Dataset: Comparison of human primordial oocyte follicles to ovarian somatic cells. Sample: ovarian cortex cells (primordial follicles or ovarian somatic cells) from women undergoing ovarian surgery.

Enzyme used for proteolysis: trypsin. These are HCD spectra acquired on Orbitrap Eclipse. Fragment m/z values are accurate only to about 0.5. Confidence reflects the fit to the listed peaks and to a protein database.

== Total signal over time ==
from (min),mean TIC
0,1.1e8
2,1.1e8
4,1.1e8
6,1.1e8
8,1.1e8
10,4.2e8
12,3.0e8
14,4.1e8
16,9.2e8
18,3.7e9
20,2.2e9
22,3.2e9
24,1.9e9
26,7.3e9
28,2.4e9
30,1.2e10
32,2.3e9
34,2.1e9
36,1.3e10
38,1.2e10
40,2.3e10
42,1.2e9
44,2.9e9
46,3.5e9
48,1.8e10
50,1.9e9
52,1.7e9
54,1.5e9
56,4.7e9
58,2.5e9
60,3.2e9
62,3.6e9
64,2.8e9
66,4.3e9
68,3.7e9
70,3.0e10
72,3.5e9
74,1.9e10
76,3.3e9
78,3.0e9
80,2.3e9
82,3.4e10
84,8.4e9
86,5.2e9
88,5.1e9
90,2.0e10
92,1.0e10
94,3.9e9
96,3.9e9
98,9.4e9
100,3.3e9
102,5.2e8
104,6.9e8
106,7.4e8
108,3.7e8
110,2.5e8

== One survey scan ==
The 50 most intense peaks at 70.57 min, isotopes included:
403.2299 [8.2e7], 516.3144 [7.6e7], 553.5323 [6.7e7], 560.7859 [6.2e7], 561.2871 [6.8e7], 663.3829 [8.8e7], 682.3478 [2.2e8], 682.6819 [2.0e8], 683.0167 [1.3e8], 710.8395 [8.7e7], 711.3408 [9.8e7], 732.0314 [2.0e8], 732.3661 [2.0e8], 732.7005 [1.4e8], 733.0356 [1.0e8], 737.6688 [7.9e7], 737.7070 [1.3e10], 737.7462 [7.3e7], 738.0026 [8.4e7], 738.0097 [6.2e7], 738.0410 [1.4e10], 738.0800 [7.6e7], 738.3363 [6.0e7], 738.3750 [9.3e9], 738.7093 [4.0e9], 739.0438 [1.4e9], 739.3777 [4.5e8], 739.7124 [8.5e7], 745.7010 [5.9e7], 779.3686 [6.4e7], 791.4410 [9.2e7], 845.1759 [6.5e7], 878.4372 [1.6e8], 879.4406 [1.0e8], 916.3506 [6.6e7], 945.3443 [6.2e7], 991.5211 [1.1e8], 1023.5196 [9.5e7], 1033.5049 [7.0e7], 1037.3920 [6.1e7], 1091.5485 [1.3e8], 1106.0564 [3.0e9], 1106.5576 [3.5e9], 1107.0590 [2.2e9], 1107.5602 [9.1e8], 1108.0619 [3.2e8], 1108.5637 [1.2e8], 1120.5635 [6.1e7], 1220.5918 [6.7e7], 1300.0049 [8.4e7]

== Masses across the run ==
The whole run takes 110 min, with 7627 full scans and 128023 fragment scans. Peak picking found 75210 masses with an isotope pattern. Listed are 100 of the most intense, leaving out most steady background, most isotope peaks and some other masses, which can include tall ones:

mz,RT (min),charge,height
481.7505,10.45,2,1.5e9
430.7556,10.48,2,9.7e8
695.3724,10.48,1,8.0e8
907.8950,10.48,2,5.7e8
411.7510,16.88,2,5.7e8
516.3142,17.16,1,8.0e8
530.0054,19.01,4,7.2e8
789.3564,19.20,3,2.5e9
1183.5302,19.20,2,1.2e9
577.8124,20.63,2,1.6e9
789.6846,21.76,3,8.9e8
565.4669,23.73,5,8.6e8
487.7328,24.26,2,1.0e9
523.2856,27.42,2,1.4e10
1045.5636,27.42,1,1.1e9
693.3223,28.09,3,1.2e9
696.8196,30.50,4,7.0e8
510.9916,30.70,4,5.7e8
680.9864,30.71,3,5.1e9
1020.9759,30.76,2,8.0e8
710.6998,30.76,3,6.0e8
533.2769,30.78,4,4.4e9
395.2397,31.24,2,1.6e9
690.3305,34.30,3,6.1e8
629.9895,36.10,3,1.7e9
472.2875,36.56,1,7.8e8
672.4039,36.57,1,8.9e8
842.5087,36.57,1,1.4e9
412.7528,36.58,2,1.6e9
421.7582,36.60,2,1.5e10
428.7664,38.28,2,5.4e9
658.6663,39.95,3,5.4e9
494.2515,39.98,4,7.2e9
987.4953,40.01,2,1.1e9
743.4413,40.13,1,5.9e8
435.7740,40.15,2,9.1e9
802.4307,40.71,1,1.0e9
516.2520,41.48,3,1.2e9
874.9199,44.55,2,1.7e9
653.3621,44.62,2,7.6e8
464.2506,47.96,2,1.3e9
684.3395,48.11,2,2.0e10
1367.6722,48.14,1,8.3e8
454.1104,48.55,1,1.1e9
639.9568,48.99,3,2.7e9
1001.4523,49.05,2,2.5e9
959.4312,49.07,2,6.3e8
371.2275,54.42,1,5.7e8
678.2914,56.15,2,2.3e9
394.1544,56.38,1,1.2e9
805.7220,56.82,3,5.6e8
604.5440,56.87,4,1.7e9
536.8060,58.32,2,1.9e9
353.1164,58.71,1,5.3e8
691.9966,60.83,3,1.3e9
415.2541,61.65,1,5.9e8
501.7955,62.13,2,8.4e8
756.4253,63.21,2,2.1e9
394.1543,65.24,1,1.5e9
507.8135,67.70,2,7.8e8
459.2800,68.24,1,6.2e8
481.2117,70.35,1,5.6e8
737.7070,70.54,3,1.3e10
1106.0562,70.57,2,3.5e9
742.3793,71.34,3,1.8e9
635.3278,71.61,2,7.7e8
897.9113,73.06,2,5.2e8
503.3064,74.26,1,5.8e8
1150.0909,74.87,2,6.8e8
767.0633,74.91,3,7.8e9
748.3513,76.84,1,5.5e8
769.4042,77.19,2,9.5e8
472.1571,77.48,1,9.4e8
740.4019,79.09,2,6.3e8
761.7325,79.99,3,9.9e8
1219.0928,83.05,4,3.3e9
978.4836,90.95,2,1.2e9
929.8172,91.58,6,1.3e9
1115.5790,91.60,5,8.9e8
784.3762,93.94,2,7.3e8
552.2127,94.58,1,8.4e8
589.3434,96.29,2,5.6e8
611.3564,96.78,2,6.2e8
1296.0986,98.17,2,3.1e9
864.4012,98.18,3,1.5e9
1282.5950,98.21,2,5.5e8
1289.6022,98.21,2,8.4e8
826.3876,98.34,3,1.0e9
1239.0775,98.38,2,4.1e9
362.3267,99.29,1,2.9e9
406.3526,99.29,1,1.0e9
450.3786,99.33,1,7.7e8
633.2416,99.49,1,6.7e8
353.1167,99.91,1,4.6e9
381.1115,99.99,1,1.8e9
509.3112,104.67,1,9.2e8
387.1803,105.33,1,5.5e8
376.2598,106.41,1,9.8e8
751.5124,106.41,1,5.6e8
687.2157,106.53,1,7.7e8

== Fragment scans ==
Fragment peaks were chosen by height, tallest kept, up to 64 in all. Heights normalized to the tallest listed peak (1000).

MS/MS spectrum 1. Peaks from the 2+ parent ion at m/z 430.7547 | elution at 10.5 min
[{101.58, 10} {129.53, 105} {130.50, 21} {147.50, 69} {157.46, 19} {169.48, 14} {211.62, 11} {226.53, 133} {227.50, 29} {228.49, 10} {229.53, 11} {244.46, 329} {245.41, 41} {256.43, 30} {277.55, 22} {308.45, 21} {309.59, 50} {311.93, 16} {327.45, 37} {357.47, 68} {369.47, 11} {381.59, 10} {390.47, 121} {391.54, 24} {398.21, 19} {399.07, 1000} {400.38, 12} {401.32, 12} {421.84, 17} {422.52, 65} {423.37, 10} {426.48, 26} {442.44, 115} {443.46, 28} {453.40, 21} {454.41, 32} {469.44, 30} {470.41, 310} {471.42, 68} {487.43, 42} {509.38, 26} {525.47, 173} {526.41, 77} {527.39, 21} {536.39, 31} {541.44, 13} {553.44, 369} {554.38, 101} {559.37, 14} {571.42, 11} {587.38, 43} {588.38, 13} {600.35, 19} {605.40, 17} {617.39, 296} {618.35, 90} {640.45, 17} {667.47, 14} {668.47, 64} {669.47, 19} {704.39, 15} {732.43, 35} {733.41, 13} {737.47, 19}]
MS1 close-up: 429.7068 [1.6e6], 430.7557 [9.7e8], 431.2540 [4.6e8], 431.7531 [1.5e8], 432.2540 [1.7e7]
Peaks accounted for:
147.50 → y1
244.46 → y2
256.43 → b2
357.47 → b3
470.41 → b4
617.39 → b5
226.53 → y2-H2O
487.43 → y4-NH3
587.38 → y5-H2O
453.40 → b4-NH3
442.44 → a4
129.53 → a1 or y1-H2O
471.42 → b4+i
588.38 → y5-H2O+i
618.35 → b5+i
Shortlist:
1. RVTIM(ox)PK (confidence 99%)
From: Histone H3.3 (H3-3A, P84243) (or a close relative)

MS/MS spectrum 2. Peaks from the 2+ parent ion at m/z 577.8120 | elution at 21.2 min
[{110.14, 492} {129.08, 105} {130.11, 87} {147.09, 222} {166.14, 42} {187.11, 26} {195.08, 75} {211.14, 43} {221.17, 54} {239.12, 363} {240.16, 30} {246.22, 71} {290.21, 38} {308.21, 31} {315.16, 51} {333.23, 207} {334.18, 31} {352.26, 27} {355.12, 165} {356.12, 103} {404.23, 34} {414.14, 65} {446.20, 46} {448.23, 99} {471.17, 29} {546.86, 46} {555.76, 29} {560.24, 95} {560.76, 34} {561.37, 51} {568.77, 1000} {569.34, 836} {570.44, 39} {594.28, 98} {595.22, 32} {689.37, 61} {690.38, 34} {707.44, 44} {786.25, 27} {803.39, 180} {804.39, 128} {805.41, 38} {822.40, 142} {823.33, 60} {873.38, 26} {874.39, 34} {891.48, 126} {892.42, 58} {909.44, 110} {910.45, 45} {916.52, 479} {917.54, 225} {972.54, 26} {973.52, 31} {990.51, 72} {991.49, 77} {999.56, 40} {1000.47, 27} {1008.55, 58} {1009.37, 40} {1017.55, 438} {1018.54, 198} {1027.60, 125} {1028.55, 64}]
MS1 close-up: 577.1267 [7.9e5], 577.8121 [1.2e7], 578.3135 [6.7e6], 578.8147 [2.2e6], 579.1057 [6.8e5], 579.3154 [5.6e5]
Peaks accounted for:
147.09 → y1
246.22 → y2
333.23 → y3
803.39 → y7
916.52 → y8
1017.55 → y9
239.12 → b2
352.26 → b3
594.28 → b5
707.44 → b6
822.40 → b7
909.44 → b8
1008.55 → b9
129.08 → y1-H2O
315.16 → y3-H2O
999.56 → y9-H2O
221.17 → b2-H2O
891.48 → b8-H2O
990.51 → b9-H2O
991.49 → b9-NH3
211.14 → a2
448.23 → y4 or b4-H2O
568.77 → p-H2O²⁺
595.22 → b5+i
823.33 → b7+i
910.45 → b8+i
917.54 → y8+i
1009.37 → b9+i
1018.54 → y9+i
Shortlist:
1. HTLNQIDSVK (confidence 99%)
From: Alpha-2-HS-glycoprotein (AHSG, P12763, Bos taurus), a common contaminant

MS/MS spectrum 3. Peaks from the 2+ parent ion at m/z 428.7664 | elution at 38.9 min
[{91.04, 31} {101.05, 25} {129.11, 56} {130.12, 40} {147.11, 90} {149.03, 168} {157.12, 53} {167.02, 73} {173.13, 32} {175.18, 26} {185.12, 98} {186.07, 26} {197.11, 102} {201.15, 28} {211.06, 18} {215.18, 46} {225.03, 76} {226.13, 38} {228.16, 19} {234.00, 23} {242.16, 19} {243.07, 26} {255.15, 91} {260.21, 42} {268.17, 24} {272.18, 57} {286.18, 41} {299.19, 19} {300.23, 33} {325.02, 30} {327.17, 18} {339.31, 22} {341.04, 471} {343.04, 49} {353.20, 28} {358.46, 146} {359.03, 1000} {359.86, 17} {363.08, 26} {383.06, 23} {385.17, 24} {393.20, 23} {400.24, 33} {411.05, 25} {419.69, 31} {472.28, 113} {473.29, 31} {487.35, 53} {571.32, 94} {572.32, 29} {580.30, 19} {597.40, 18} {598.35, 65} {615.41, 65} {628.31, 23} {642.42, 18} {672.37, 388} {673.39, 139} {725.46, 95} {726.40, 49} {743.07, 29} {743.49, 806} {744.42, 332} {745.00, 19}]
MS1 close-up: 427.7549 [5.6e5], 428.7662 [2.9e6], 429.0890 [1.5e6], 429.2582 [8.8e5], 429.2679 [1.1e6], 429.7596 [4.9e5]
Peaks accounted for:
175.18 → y1
359.03 → y3
472.28 → y4
201.15 → b2
272.18 → b3
385.17 → b4
157.12 → y1-H2O
341.04 → y3-H2O
255.15 → b3-NH3
173.13 → a2
359.86 → y3+i
473.29 → y4+i
Shortlist:
1. EAALIALR (confidence 50%)
2. other (confidence 50%)
From: ATPase family AAA domain-containing protein 2B (ATAD2B, Q9ULI0) (or a close relative), if the peptide is right

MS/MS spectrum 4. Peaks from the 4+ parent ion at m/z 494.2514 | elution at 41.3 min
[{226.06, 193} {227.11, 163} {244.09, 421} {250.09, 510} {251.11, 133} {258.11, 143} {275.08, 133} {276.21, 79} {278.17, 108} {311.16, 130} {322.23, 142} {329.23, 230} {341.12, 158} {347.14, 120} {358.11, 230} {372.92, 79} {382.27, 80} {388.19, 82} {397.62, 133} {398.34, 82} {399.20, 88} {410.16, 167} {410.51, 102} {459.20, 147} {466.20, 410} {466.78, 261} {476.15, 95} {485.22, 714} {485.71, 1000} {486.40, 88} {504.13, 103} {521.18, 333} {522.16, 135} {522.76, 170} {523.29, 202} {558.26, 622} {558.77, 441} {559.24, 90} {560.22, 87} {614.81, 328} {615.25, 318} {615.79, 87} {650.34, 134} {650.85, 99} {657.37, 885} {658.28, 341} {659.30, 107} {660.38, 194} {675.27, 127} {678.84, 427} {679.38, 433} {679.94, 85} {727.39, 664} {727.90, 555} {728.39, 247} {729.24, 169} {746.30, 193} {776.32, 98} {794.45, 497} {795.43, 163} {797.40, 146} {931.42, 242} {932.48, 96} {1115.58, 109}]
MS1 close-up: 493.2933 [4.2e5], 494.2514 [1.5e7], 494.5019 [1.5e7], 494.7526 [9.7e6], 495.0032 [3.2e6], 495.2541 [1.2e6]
Peaks accounted for:
347.14 → y3
657.37 → y6
794.45 → y7
931.42 → y8
1115.58 → y10
558.26 → y10²⁺
372.92 → y10³⁺
614.81 → y11²⁺
410.51 → y11³⁺
678.84 → y13²⁺
727.39 → y14²⁺
485.22 → y14³⁺
244.09 → b2
358.11 → b3
521.18 → b4
675.27 → b6
746.30 → b7
258.11 → y2-H2O
226.06 → b2-H2O
341.12 → b3-NH3
504.13 → b4-NH3
466.20 → b9²⁺ or y8²⁺
522.76 → y9²⁺ or b10²⁺
650.34 → y12²⁺ or b12-H2O²⁺
522.16 → b4+i
658.28 → y6+i
795.43 → y7+i
932.48 → y8+i
Shortlist:
1. DQNYPGAIAIHHPNVAEK (confidence 99%)
From: Protease 1 (P15636, Achromobacter lyticus), a common contaminant

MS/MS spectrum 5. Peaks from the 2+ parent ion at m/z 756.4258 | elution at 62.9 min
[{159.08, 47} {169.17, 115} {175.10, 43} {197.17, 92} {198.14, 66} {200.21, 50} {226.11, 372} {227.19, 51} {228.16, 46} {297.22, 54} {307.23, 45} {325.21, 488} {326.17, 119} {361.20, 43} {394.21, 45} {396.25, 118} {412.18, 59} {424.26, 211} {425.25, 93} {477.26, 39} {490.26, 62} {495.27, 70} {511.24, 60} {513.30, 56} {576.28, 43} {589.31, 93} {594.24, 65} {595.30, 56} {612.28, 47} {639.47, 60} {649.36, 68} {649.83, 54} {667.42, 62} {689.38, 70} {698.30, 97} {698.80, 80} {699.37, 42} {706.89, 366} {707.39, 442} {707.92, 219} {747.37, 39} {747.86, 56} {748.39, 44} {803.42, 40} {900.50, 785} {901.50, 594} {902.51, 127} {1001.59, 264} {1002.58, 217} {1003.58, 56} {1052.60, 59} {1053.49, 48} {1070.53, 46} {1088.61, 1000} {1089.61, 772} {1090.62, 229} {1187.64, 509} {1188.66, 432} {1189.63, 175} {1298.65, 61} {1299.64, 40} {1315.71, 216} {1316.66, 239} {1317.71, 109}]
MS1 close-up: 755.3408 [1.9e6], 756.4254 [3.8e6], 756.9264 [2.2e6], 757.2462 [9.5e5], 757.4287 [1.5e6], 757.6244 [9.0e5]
Peaks accounted for:
175.10 → y1
361.20 → y3
490.26 → y4
589.31 → y5
803.42 → y7
900.50 → y8
1001.59 → y9
1088.61 → y10
1187.64 → y11
1315.71 → y12
707.39 → y13²⁺
197.17 → b2
325.21 → b3
424.26 → b4
511.24 → b5
612.28 → b6
1070.53 → y10-H2O
1298.65 → y12-NH3
649.36 → y12-H2O²⁺
307.23 → b3-H2O
169.17 → a2
297.22 → a3
396.25 → a4
1089.61 → y10+i
1188.66 → y11+i
1299.64 → y12-NH3+i
Shortlist:
1. VPQVSTPTLVEVSR (confidence 99%)
From: Albumin (ALB, P02768)

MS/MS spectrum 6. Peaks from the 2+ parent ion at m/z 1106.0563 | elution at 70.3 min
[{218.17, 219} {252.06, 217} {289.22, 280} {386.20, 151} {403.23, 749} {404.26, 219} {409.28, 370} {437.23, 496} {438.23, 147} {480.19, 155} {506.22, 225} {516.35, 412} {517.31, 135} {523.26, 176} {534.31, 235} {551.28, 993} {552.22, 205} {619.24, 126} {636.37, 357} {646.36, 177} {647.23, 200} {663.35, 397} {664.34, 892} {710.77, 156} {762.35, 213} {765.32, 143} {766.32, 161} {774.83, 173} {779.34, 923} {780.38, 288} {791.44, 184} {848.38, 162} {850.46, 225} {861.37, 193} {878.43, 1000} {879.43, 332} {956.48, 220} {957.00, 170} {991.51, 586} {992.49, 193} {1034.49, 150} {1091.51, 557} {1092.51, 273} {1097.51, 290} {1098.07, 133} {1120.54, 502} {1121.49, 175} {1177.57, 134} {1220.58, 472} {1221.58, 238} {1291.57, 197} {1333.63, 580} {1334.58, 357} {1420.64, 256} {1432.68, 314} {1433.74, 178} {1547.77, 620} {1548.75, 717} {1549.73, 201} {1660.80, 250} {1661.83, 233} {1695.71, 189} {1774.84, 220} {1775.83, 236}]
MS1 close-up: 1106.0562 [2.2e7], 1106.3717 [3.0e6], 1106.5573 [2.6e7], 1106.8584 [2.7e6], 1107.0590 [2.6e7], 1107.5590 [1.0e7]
Peaks accounted for:
218.17 → y2
289.22 → y3
403.23 → y4
516.35 → y5
663.35 → y6
791.44 → y7
1034.49 → y9
1091.51 → y10
1220.58 → y11
1333.63 → y12
1432.68 → y13
1547.77 → y14
1660.80 → y15
1774.84 → y16
956.48 → y17²⁺
437.23 → b4
551.28 → b5
664.34 → b6
779.34 → b7
878.43 → b8
991.51 → b9
1120.54 → b10
1177.57 → b11
1291.57 → b12
1420.64 → b13
1548.75 → b14
1695.71 → b15
848.38 → b15²⁺
386.20 → y4-NH3
534.31 → b5-NH3
647.23 → b6-NH3
762.35 → b7-NH3
861.37 → b8-NH3
523.26 → a5
636.37 → a6
850.46 → a8
646.36 → b6-H2O or y6-NH3
774.83 → b14²⁺ or y14²⁺
404.26 → y4+i
438.23 → b4+i
517.31 → y5+i
552.22 → b5+i
780.38 → b7+i
879.43 → b8+i
992.49 → b9+i
1092.51 → y10+i
1121.49 → b10+i
1221.58 → y11+i
1334.58 → y12+i
1433.74 → y13+i
1549.73 → b14+i
1661.83 → y15+i
1775.83 → y16+i
Shortlist:
1. LGEHNIDVLEGNEQFINAAK (confidence 99%)
From: Trypsin (P00761, Sus scrofa), a common contaminant

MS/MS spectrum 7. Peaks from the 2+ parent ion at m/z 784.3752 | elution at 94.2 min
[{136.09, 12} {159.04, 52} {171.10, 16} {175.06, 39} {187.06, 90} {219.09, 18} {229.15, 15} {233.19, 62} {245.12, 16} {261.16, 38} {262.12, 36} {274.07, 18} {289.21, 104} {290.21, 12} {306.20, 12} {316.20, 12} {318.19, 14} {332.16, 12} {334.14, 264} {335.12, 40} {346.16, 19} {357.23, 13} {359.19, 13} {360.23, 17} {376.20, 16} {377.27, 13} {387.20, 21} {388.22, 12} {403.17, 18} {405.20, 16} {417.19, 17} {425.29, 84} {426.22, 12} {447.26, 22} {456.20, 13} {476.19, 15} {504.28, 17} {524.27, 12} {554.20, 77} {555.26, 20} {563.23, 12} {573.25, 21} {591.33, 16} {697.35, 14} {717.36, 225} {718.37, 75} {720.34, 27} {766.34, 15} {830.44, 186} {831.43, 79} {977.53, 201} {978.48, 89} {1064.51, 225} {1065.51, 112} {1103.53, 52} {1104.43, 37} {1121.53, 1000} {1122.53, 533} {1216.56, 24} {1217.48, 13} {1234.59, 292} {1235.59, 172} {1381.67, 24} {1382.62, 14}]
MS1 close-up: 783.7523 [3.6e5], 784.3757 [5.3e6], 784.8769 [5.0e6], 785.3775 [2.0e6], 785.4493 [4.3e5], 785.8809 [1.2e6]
Peaks accounted for:
175.06 → y1
262.12 → y2
425.29 → y3
554.20 → y4
717.36 → y5
830.44 → y6
977.53 → y7
1064.51 → y8
1121.53 → y9
1234.59 → y10
1381.67 → y11
187.06 → b2
334.14 → b3
447.26 → b4
1103.53 → y9-H2O
1216.56 → y10-H2O
573.25 → b6-H2O
720.34 → b7-H2O
159.04 → a2
136.09 → Y immonium
426.22 → y3+i
555.26 → y4+i
718.37 → y5+i
831.43 → y6+i
978.48 → y7+i
1065.51 → y8+i
1122.53 → y9+i
1217.48 → y10-H2O+i
1235.59 → y10+i
1382.62 → y11+i
Shortlist:
1. DAFLGSFLYEYSR (confidence 99%)
From: Albumin (ALB, P02769, Bos taurus), a common contaminant

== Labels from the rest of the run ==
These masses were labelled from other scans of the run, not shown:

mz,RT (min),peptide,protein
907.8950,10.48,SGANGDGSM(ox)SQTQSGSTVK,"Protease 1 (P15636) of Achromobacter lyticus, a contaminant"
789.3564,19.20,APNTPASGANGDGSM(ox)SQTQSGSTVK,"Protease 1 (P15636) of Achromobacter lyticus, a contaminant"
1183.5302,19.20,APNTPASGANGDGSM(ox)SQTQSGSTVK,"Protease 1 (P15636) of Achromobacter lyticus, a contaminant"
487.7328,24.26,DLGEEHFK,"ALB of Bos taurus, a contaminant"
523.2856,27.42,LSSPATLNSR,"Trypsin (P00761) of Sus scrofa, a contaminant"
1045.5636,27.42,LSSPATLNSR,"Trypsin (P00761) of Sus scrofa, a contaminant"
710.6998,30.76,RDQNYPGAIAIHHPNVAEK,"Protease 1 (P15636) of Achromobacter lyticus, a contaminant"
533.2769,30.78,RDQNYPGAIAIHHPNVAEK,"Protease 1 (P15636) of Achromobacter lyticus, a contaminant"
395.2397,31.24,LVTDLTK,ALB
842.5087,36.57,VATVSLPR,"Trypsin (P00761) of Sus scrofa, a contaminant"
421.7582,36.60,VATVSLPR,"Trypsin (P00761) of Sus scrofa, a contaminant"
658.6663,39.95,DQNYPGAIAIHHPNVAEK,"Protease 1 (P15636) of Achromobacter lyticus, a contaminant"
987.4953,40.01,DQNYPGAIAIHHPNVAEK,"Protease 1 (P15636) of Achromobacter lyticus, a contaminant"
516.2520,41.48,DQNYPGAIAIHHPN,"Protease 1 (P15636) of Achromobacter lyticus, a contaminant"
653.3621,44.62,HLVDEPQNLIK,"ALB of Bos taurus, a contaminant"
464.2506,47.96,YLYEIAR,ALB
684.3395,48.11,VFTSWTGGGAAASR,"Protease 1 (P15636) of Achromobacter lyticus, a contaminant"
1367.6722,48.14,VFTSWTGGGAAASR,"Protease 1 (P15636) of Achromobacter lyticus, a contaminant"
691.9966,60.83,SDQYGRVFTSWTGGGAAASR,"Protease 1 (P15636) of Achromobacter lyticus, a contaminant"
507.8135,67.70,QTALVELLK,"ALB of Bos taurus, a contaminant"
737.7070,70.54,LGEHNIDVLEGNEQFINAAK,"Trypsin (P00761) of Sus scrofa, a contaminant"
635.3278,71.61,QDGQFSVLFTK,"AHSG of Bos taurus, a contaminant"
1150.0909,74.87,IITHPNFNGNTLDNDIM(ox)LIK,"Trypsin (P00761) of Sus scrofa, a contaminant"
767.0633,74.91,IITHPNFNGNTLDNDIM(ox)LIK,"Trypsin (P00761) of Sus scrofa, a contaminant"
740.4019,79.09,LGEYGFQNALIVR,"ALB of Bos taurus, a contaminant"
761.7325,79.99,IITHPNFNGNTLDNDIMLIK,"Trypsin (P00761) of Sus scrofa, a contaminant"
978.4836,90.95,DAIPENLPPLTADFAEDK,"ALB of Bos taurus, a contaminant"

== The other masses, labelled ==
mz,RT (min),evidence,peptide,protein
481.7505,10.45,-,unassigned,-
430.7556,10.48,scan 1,RVTIM(ox)PK,H3-3A (or a close relative)
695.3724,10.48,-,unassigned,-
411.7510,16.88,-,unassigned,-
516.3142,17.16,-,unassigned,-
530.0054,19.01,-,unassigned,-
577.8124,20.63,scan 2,HTLNQIDSVK,"AHSG of Bos taurus, a contaminant"
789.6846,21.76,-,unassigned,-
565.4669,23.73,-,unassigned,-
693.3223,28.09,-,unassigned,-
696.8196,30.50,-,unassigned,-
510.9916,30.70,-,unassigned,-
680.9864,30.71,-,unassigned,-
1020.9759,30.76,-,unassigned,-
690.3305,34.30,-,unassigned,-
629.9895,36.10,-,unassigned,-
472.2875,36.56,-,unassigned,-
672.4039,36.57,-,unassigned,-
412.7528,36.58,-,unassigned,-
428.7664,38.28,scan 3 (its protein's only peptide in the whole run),EAALIALR (only a guess),"ATAD2B (or a close relative), if the peptide is right (rests on one peptide)"
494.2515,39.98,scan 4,DQNYPGAIAIHHPNVAEK,"Protease 1 (P15636) of Achromobacter lyticus, a contaminant"
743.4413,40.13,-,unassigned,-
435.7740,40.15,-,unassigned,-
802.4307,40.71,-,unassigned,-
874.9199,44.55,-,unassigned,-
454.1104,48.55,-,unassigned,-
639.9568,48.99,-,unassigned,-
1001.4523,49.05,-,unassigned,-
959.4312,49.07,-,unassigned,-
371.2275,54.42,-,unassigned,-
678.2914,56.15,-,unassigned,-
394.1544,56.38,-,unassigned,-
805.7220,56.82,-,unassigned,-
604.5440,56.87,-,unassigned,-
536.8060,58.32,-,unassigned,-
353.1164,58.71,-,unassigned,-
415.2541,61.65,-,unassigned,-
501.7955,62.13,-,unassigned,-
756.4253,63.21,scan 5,VPQVSTPTLVEVSR,ALB
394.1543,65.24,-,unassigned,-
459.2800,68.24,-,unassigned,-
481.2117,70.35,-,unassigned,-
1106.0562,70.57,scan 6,LGEHNIDVLEGNEQFINAAK,"Trypsin (P00761) of Sus scrofa, a contaminant"
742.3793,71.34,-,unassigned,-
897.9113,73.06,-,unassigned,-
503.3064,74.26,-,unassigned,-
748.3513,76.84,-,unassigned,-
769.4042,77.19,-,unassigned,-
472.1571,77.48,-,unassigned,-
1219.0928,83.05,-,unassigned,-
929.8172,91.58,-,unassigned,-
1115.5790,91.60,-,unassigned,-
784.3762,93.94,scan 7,DAFLGSFLYEYSR,"ALB of Bos taurus, a contaminant"
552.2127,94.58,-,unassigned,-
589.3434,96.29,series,"likely an ethoxylated polymer, in a series with steps of C2H4O",-
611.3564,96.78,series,"likely an ethoxylated polymer, in a series with steps of C2H4O",-
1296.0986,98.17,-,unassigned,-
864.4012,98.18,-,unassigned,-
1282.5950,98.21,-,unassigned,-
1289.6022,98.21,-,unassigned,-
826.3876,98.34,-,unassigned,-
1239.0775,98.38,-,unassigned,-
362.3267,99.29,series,"likely an ethoxylated polymer, in a series with steps of C2H4O",-
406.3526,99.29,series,"likely an ethoxylated polymer, in a series with steps of C2H4O",-
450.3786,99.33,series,"likely an ethoxylated polymer, in a series with steps of C2H4O",-
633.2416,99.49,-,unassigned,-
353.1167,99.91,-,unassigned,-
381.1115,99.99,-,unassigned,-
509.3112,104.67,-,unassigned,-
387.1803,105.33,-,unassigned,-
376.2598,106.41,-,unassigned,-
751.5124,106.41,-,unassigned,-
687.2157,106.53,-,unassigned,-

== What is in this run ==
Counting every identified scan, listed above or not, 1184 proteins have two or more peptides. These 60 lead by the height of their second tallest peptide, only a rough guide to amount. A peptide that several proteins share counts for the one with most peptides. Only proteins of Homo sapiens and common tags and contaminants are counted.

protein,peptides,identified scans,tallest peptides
"Trypsin (P00761, Sus scrofa), a common contaminant",23,139,1.5e10 1.4e10 1.3e10
"Protease 1 (P15636, Achromobacter lyticus), a common contaminant",59,305,2.0e10 7.2e9 4.4e9
"Albumin (ALB, P02769, Bos taurus), a common contaminant",22,69,2.0e9 1.9e9 1.2e9
"Albumin (ALB, P02768)",19,33,2.1e9 1.6e9 1.3e9
"Alpha-2-HS-glycoprotein (AHSG, P12763, Bos taurus), a common contaminant",15,67,1.6e9 7.7e8 3.4e8
"Histone H3.3 (H3-3A, P84243) (or a close relative)",7,11,9.7e8 5.7e8 6.5e7
"Alpha-1-antiproteinase (SERPINA1, P34955, Bos taurus), a common contaminant",19,31,3.3e8 3.0e8 2.8e8
"Histone H2B type 1-D (H2BC5, P58876) (or a close relative)",5,13,3.5e8 2.9e8 1.1e8
"Histone H2A type 1-B/E (H2AC4, P04908) (or a close relative)",4,8,3.2e8 2.8e8 1.5e8
"Ubiquitin-ribosomal protein eL40 fusion protein (UBA52, P62987) (or a close relative)",5,10,3.5e8 2.3e8 2.1e8
"Histone H4 (H4C1, P62805)",9,18,1.6e8 1.5e8 1.2e8
"Keratin, type II cytoskeletal 1 (KRT1, P04264), a common contaminant",31,55,2.5e8 1.4e8 1.2e8
"Actin, cytoplasmic 2 (ACTG1, P63261) (or a close relative)",23,42,1.9e8 1.4e8 1.3e8
"Keratin, type I cytoskeletal 10 (KRT10, P13645), a common contaminant",27,39,2.2e8 1.3e8 1.3e8
"Keratin, type II cytoskeletal 2 epidermal (KRT2, P35908), a common contaminant",46,63,1.3e8 1.2e8 9.4e7
"Histone H1.4 (H1-4, P10412)",6,11,1.7e8 1.2e8 1.0e8
"Superoxide dismutase [Cu-Zn] (SOD1, P00441)",4,10,1.1e8 1.0e8 6.9e7
"Heat shock protein HSP 90-alpha (HSP90AA1, P07900)",33,55,1.1e8 9.9e7 9.1e7
"Serotransferrin (TF, Q29443, Bos taurus), a common contaminant",21,36,1.0e8 9.6e7 9.5e7
"Glyceraldehyde-3-phosphate dehydrogenase (GAPDH, P04406)",18,35,9.4e7 9.0e7 4.7e7
"Vimentin (VIM, P08670)",47,84,9.9e7 7.9e7 7.4e7
"Prelamin-A/C (LMNA, P02545)",52,82,8.1e7 7.2e7 6.3e7
"Triosephosphate isomerase (TPI1, P60174)",12,19,6.7e7 6.7e7 2.7e7
"Inactive protein-arginine deiminase type-6 (PADI6, Q6TGC4)",22,35,5.9e7 5.1e7 4.8e7
"Dermcidin (DCD, P81605), a common contaminant",3,4,1.7e8 4.6e7 1.1e6
"Ubiquitin carboxyl-terminal hydrolase isozyme L1 (UCHL1, P09936)",7,12,1.4e8 4.5e7 2.2e7
"Alpha-2-macroglobulin (A2M, Q7SIH1, Bos taurus), a common contaminant",49,76,5.1e7 4.3e7 2.8e7
"Major vault protein (MVP, Q14764)",41,62,4.5e7 4.1e7 3.0e7
"Keratin, type I cytoskeletal 18 (KRT18, P05783)",30,37,2.0e8 3.7e7 2.9e7
"10 kDa heat shock protein, mitochondrial (HSPE1, P61604)",7,8,4.7e7 3.6e7 3.5e7
"Tubulin alpha-1B chain (TUBA1B, P68363) (or a close relative)",16,26,7.3e7 3.5e7 2.5e7
"Aldo-keto reductase family 1 member B1 (AKR1B1, P15121)",11,16,3.5e7 3.5e7 3.2e7
"Elongation factor 1-alpha 1 (EEF1A1, P68104) (or a close relative)",18,35,4.9e7 3.4e7 3.3e7
"Apolipoprotein A-I (APOA1, P15497, Bos taurus), a common contaminant",20,28,3.5e7 3.4e7 2.4e7
"Peptidyl-prolyl cis-trans isomerase A (PPIA, P62937)",5,9,6.2e7 3.4e7 3.3e7
"Keratin, type I cytoskeletal 9 (KRT9, P35527), a common contaminant",30,44,1.1e8 3.3e7 3.2e7
"Phosphoglycerate kinase 1 (PGK1, P00558)",18,28,5.7e7 3.1e7 2.7e7
"Keratin, type II cytoskeletal 8 (KRT8, P05787)",28,45,3.7e7 3.0e7 3.0e7
"Peroxiredoxin-1 (PRDX1, Q06830)",10,13,3.9e7 3.0e7 2.4e7
"Calmodulin-1 (CALM1, P0DP23)",7,9,3.2e7 3.0e7 2.9e7
"Glutathione S-transferase Mu 3 (GSTM3, P21266)",9,13,3.3e7 2.7e7 2.4e7
"Phosphatidylethanolamine-binding protein 1 (PEBP1, P30086)",8,12,4.9e7 2.6e7 2.5e7
"Protein disulfide-isomerase A3 (PDIA3, P30101)",26,39,4.8e7 2.5e7 2.1e7
"Heterogeneous nuclear ribonucleoproteins A2/B1 (HNRNPA2B1, P22626)",20,31,5.6e7 2.5e7 1.8e7
"Alpha-enolase (ENO1, P06733)",16,26,3.3e7 2.4e7 2.3e7
"Histone H1.0 (H1-0, P07305)",2,7,4.3e7 2.4e7
"Heat shock cognate 71 kDa protein (HSPA8, P11142)",21,34,3.2e7 2.3e7 1.8e7
"Collagen alpha-1(I) chain (COL1A1, P02452)",10,11,2.5e7 2.3e7 8.3e6
"Endoplasmin (HSP90B1, P14625)",28,41,4.4e7 2.2e7 2.0e7
"Protein S100-A8 (S100A8, P05109)",4,4,2.7e7 2.2e7 8.0e6
"Endoplasmic reticulum chaperone BiP (HSPA5, P11021)",27,36,2.2e7 2.1e7 1.5e7
"Fructose-bisphosphate aldolase A (ALDOA, P04075)",14,22,2.4e7 2.1e7 1.6e7
"Calreticulin (CALR, P27797)",20,27,2.9e7 2.0e7 1.4e7
"Malate dehydrogenase, mitochondrial (MDH2, P40926)",10,14,2.3e7 2.0e7 1.4e7
"Vitamin D-binding protein (GC, Q3MHN5, Bos taurus), a common contaminant",9,13,2.4e7 2.0e7 1.6e7
"High mobility group protein B1 (HMGB1, P09429)",6,9,3.9e7 2.0e7 1.7e7
"14-3-3 protein epsilon (YWHAE, P62258)",12,16,2.6e7 1.8e7 1.8e7
"14-3-3 protein beta/alpha (YWHAB, P31946)",8,13,2.7e7 1.8e7 6.5e6
"Parkinson disease protein 7 (PARK7, Q99497)",7,13,3.8e7 1.8e7 1.5e7
"Heterogeneous nuclear ribonucleoprotein D0 (HNRNPD, Q14103)",8,12,2.5e7 1.8e7 9.9e6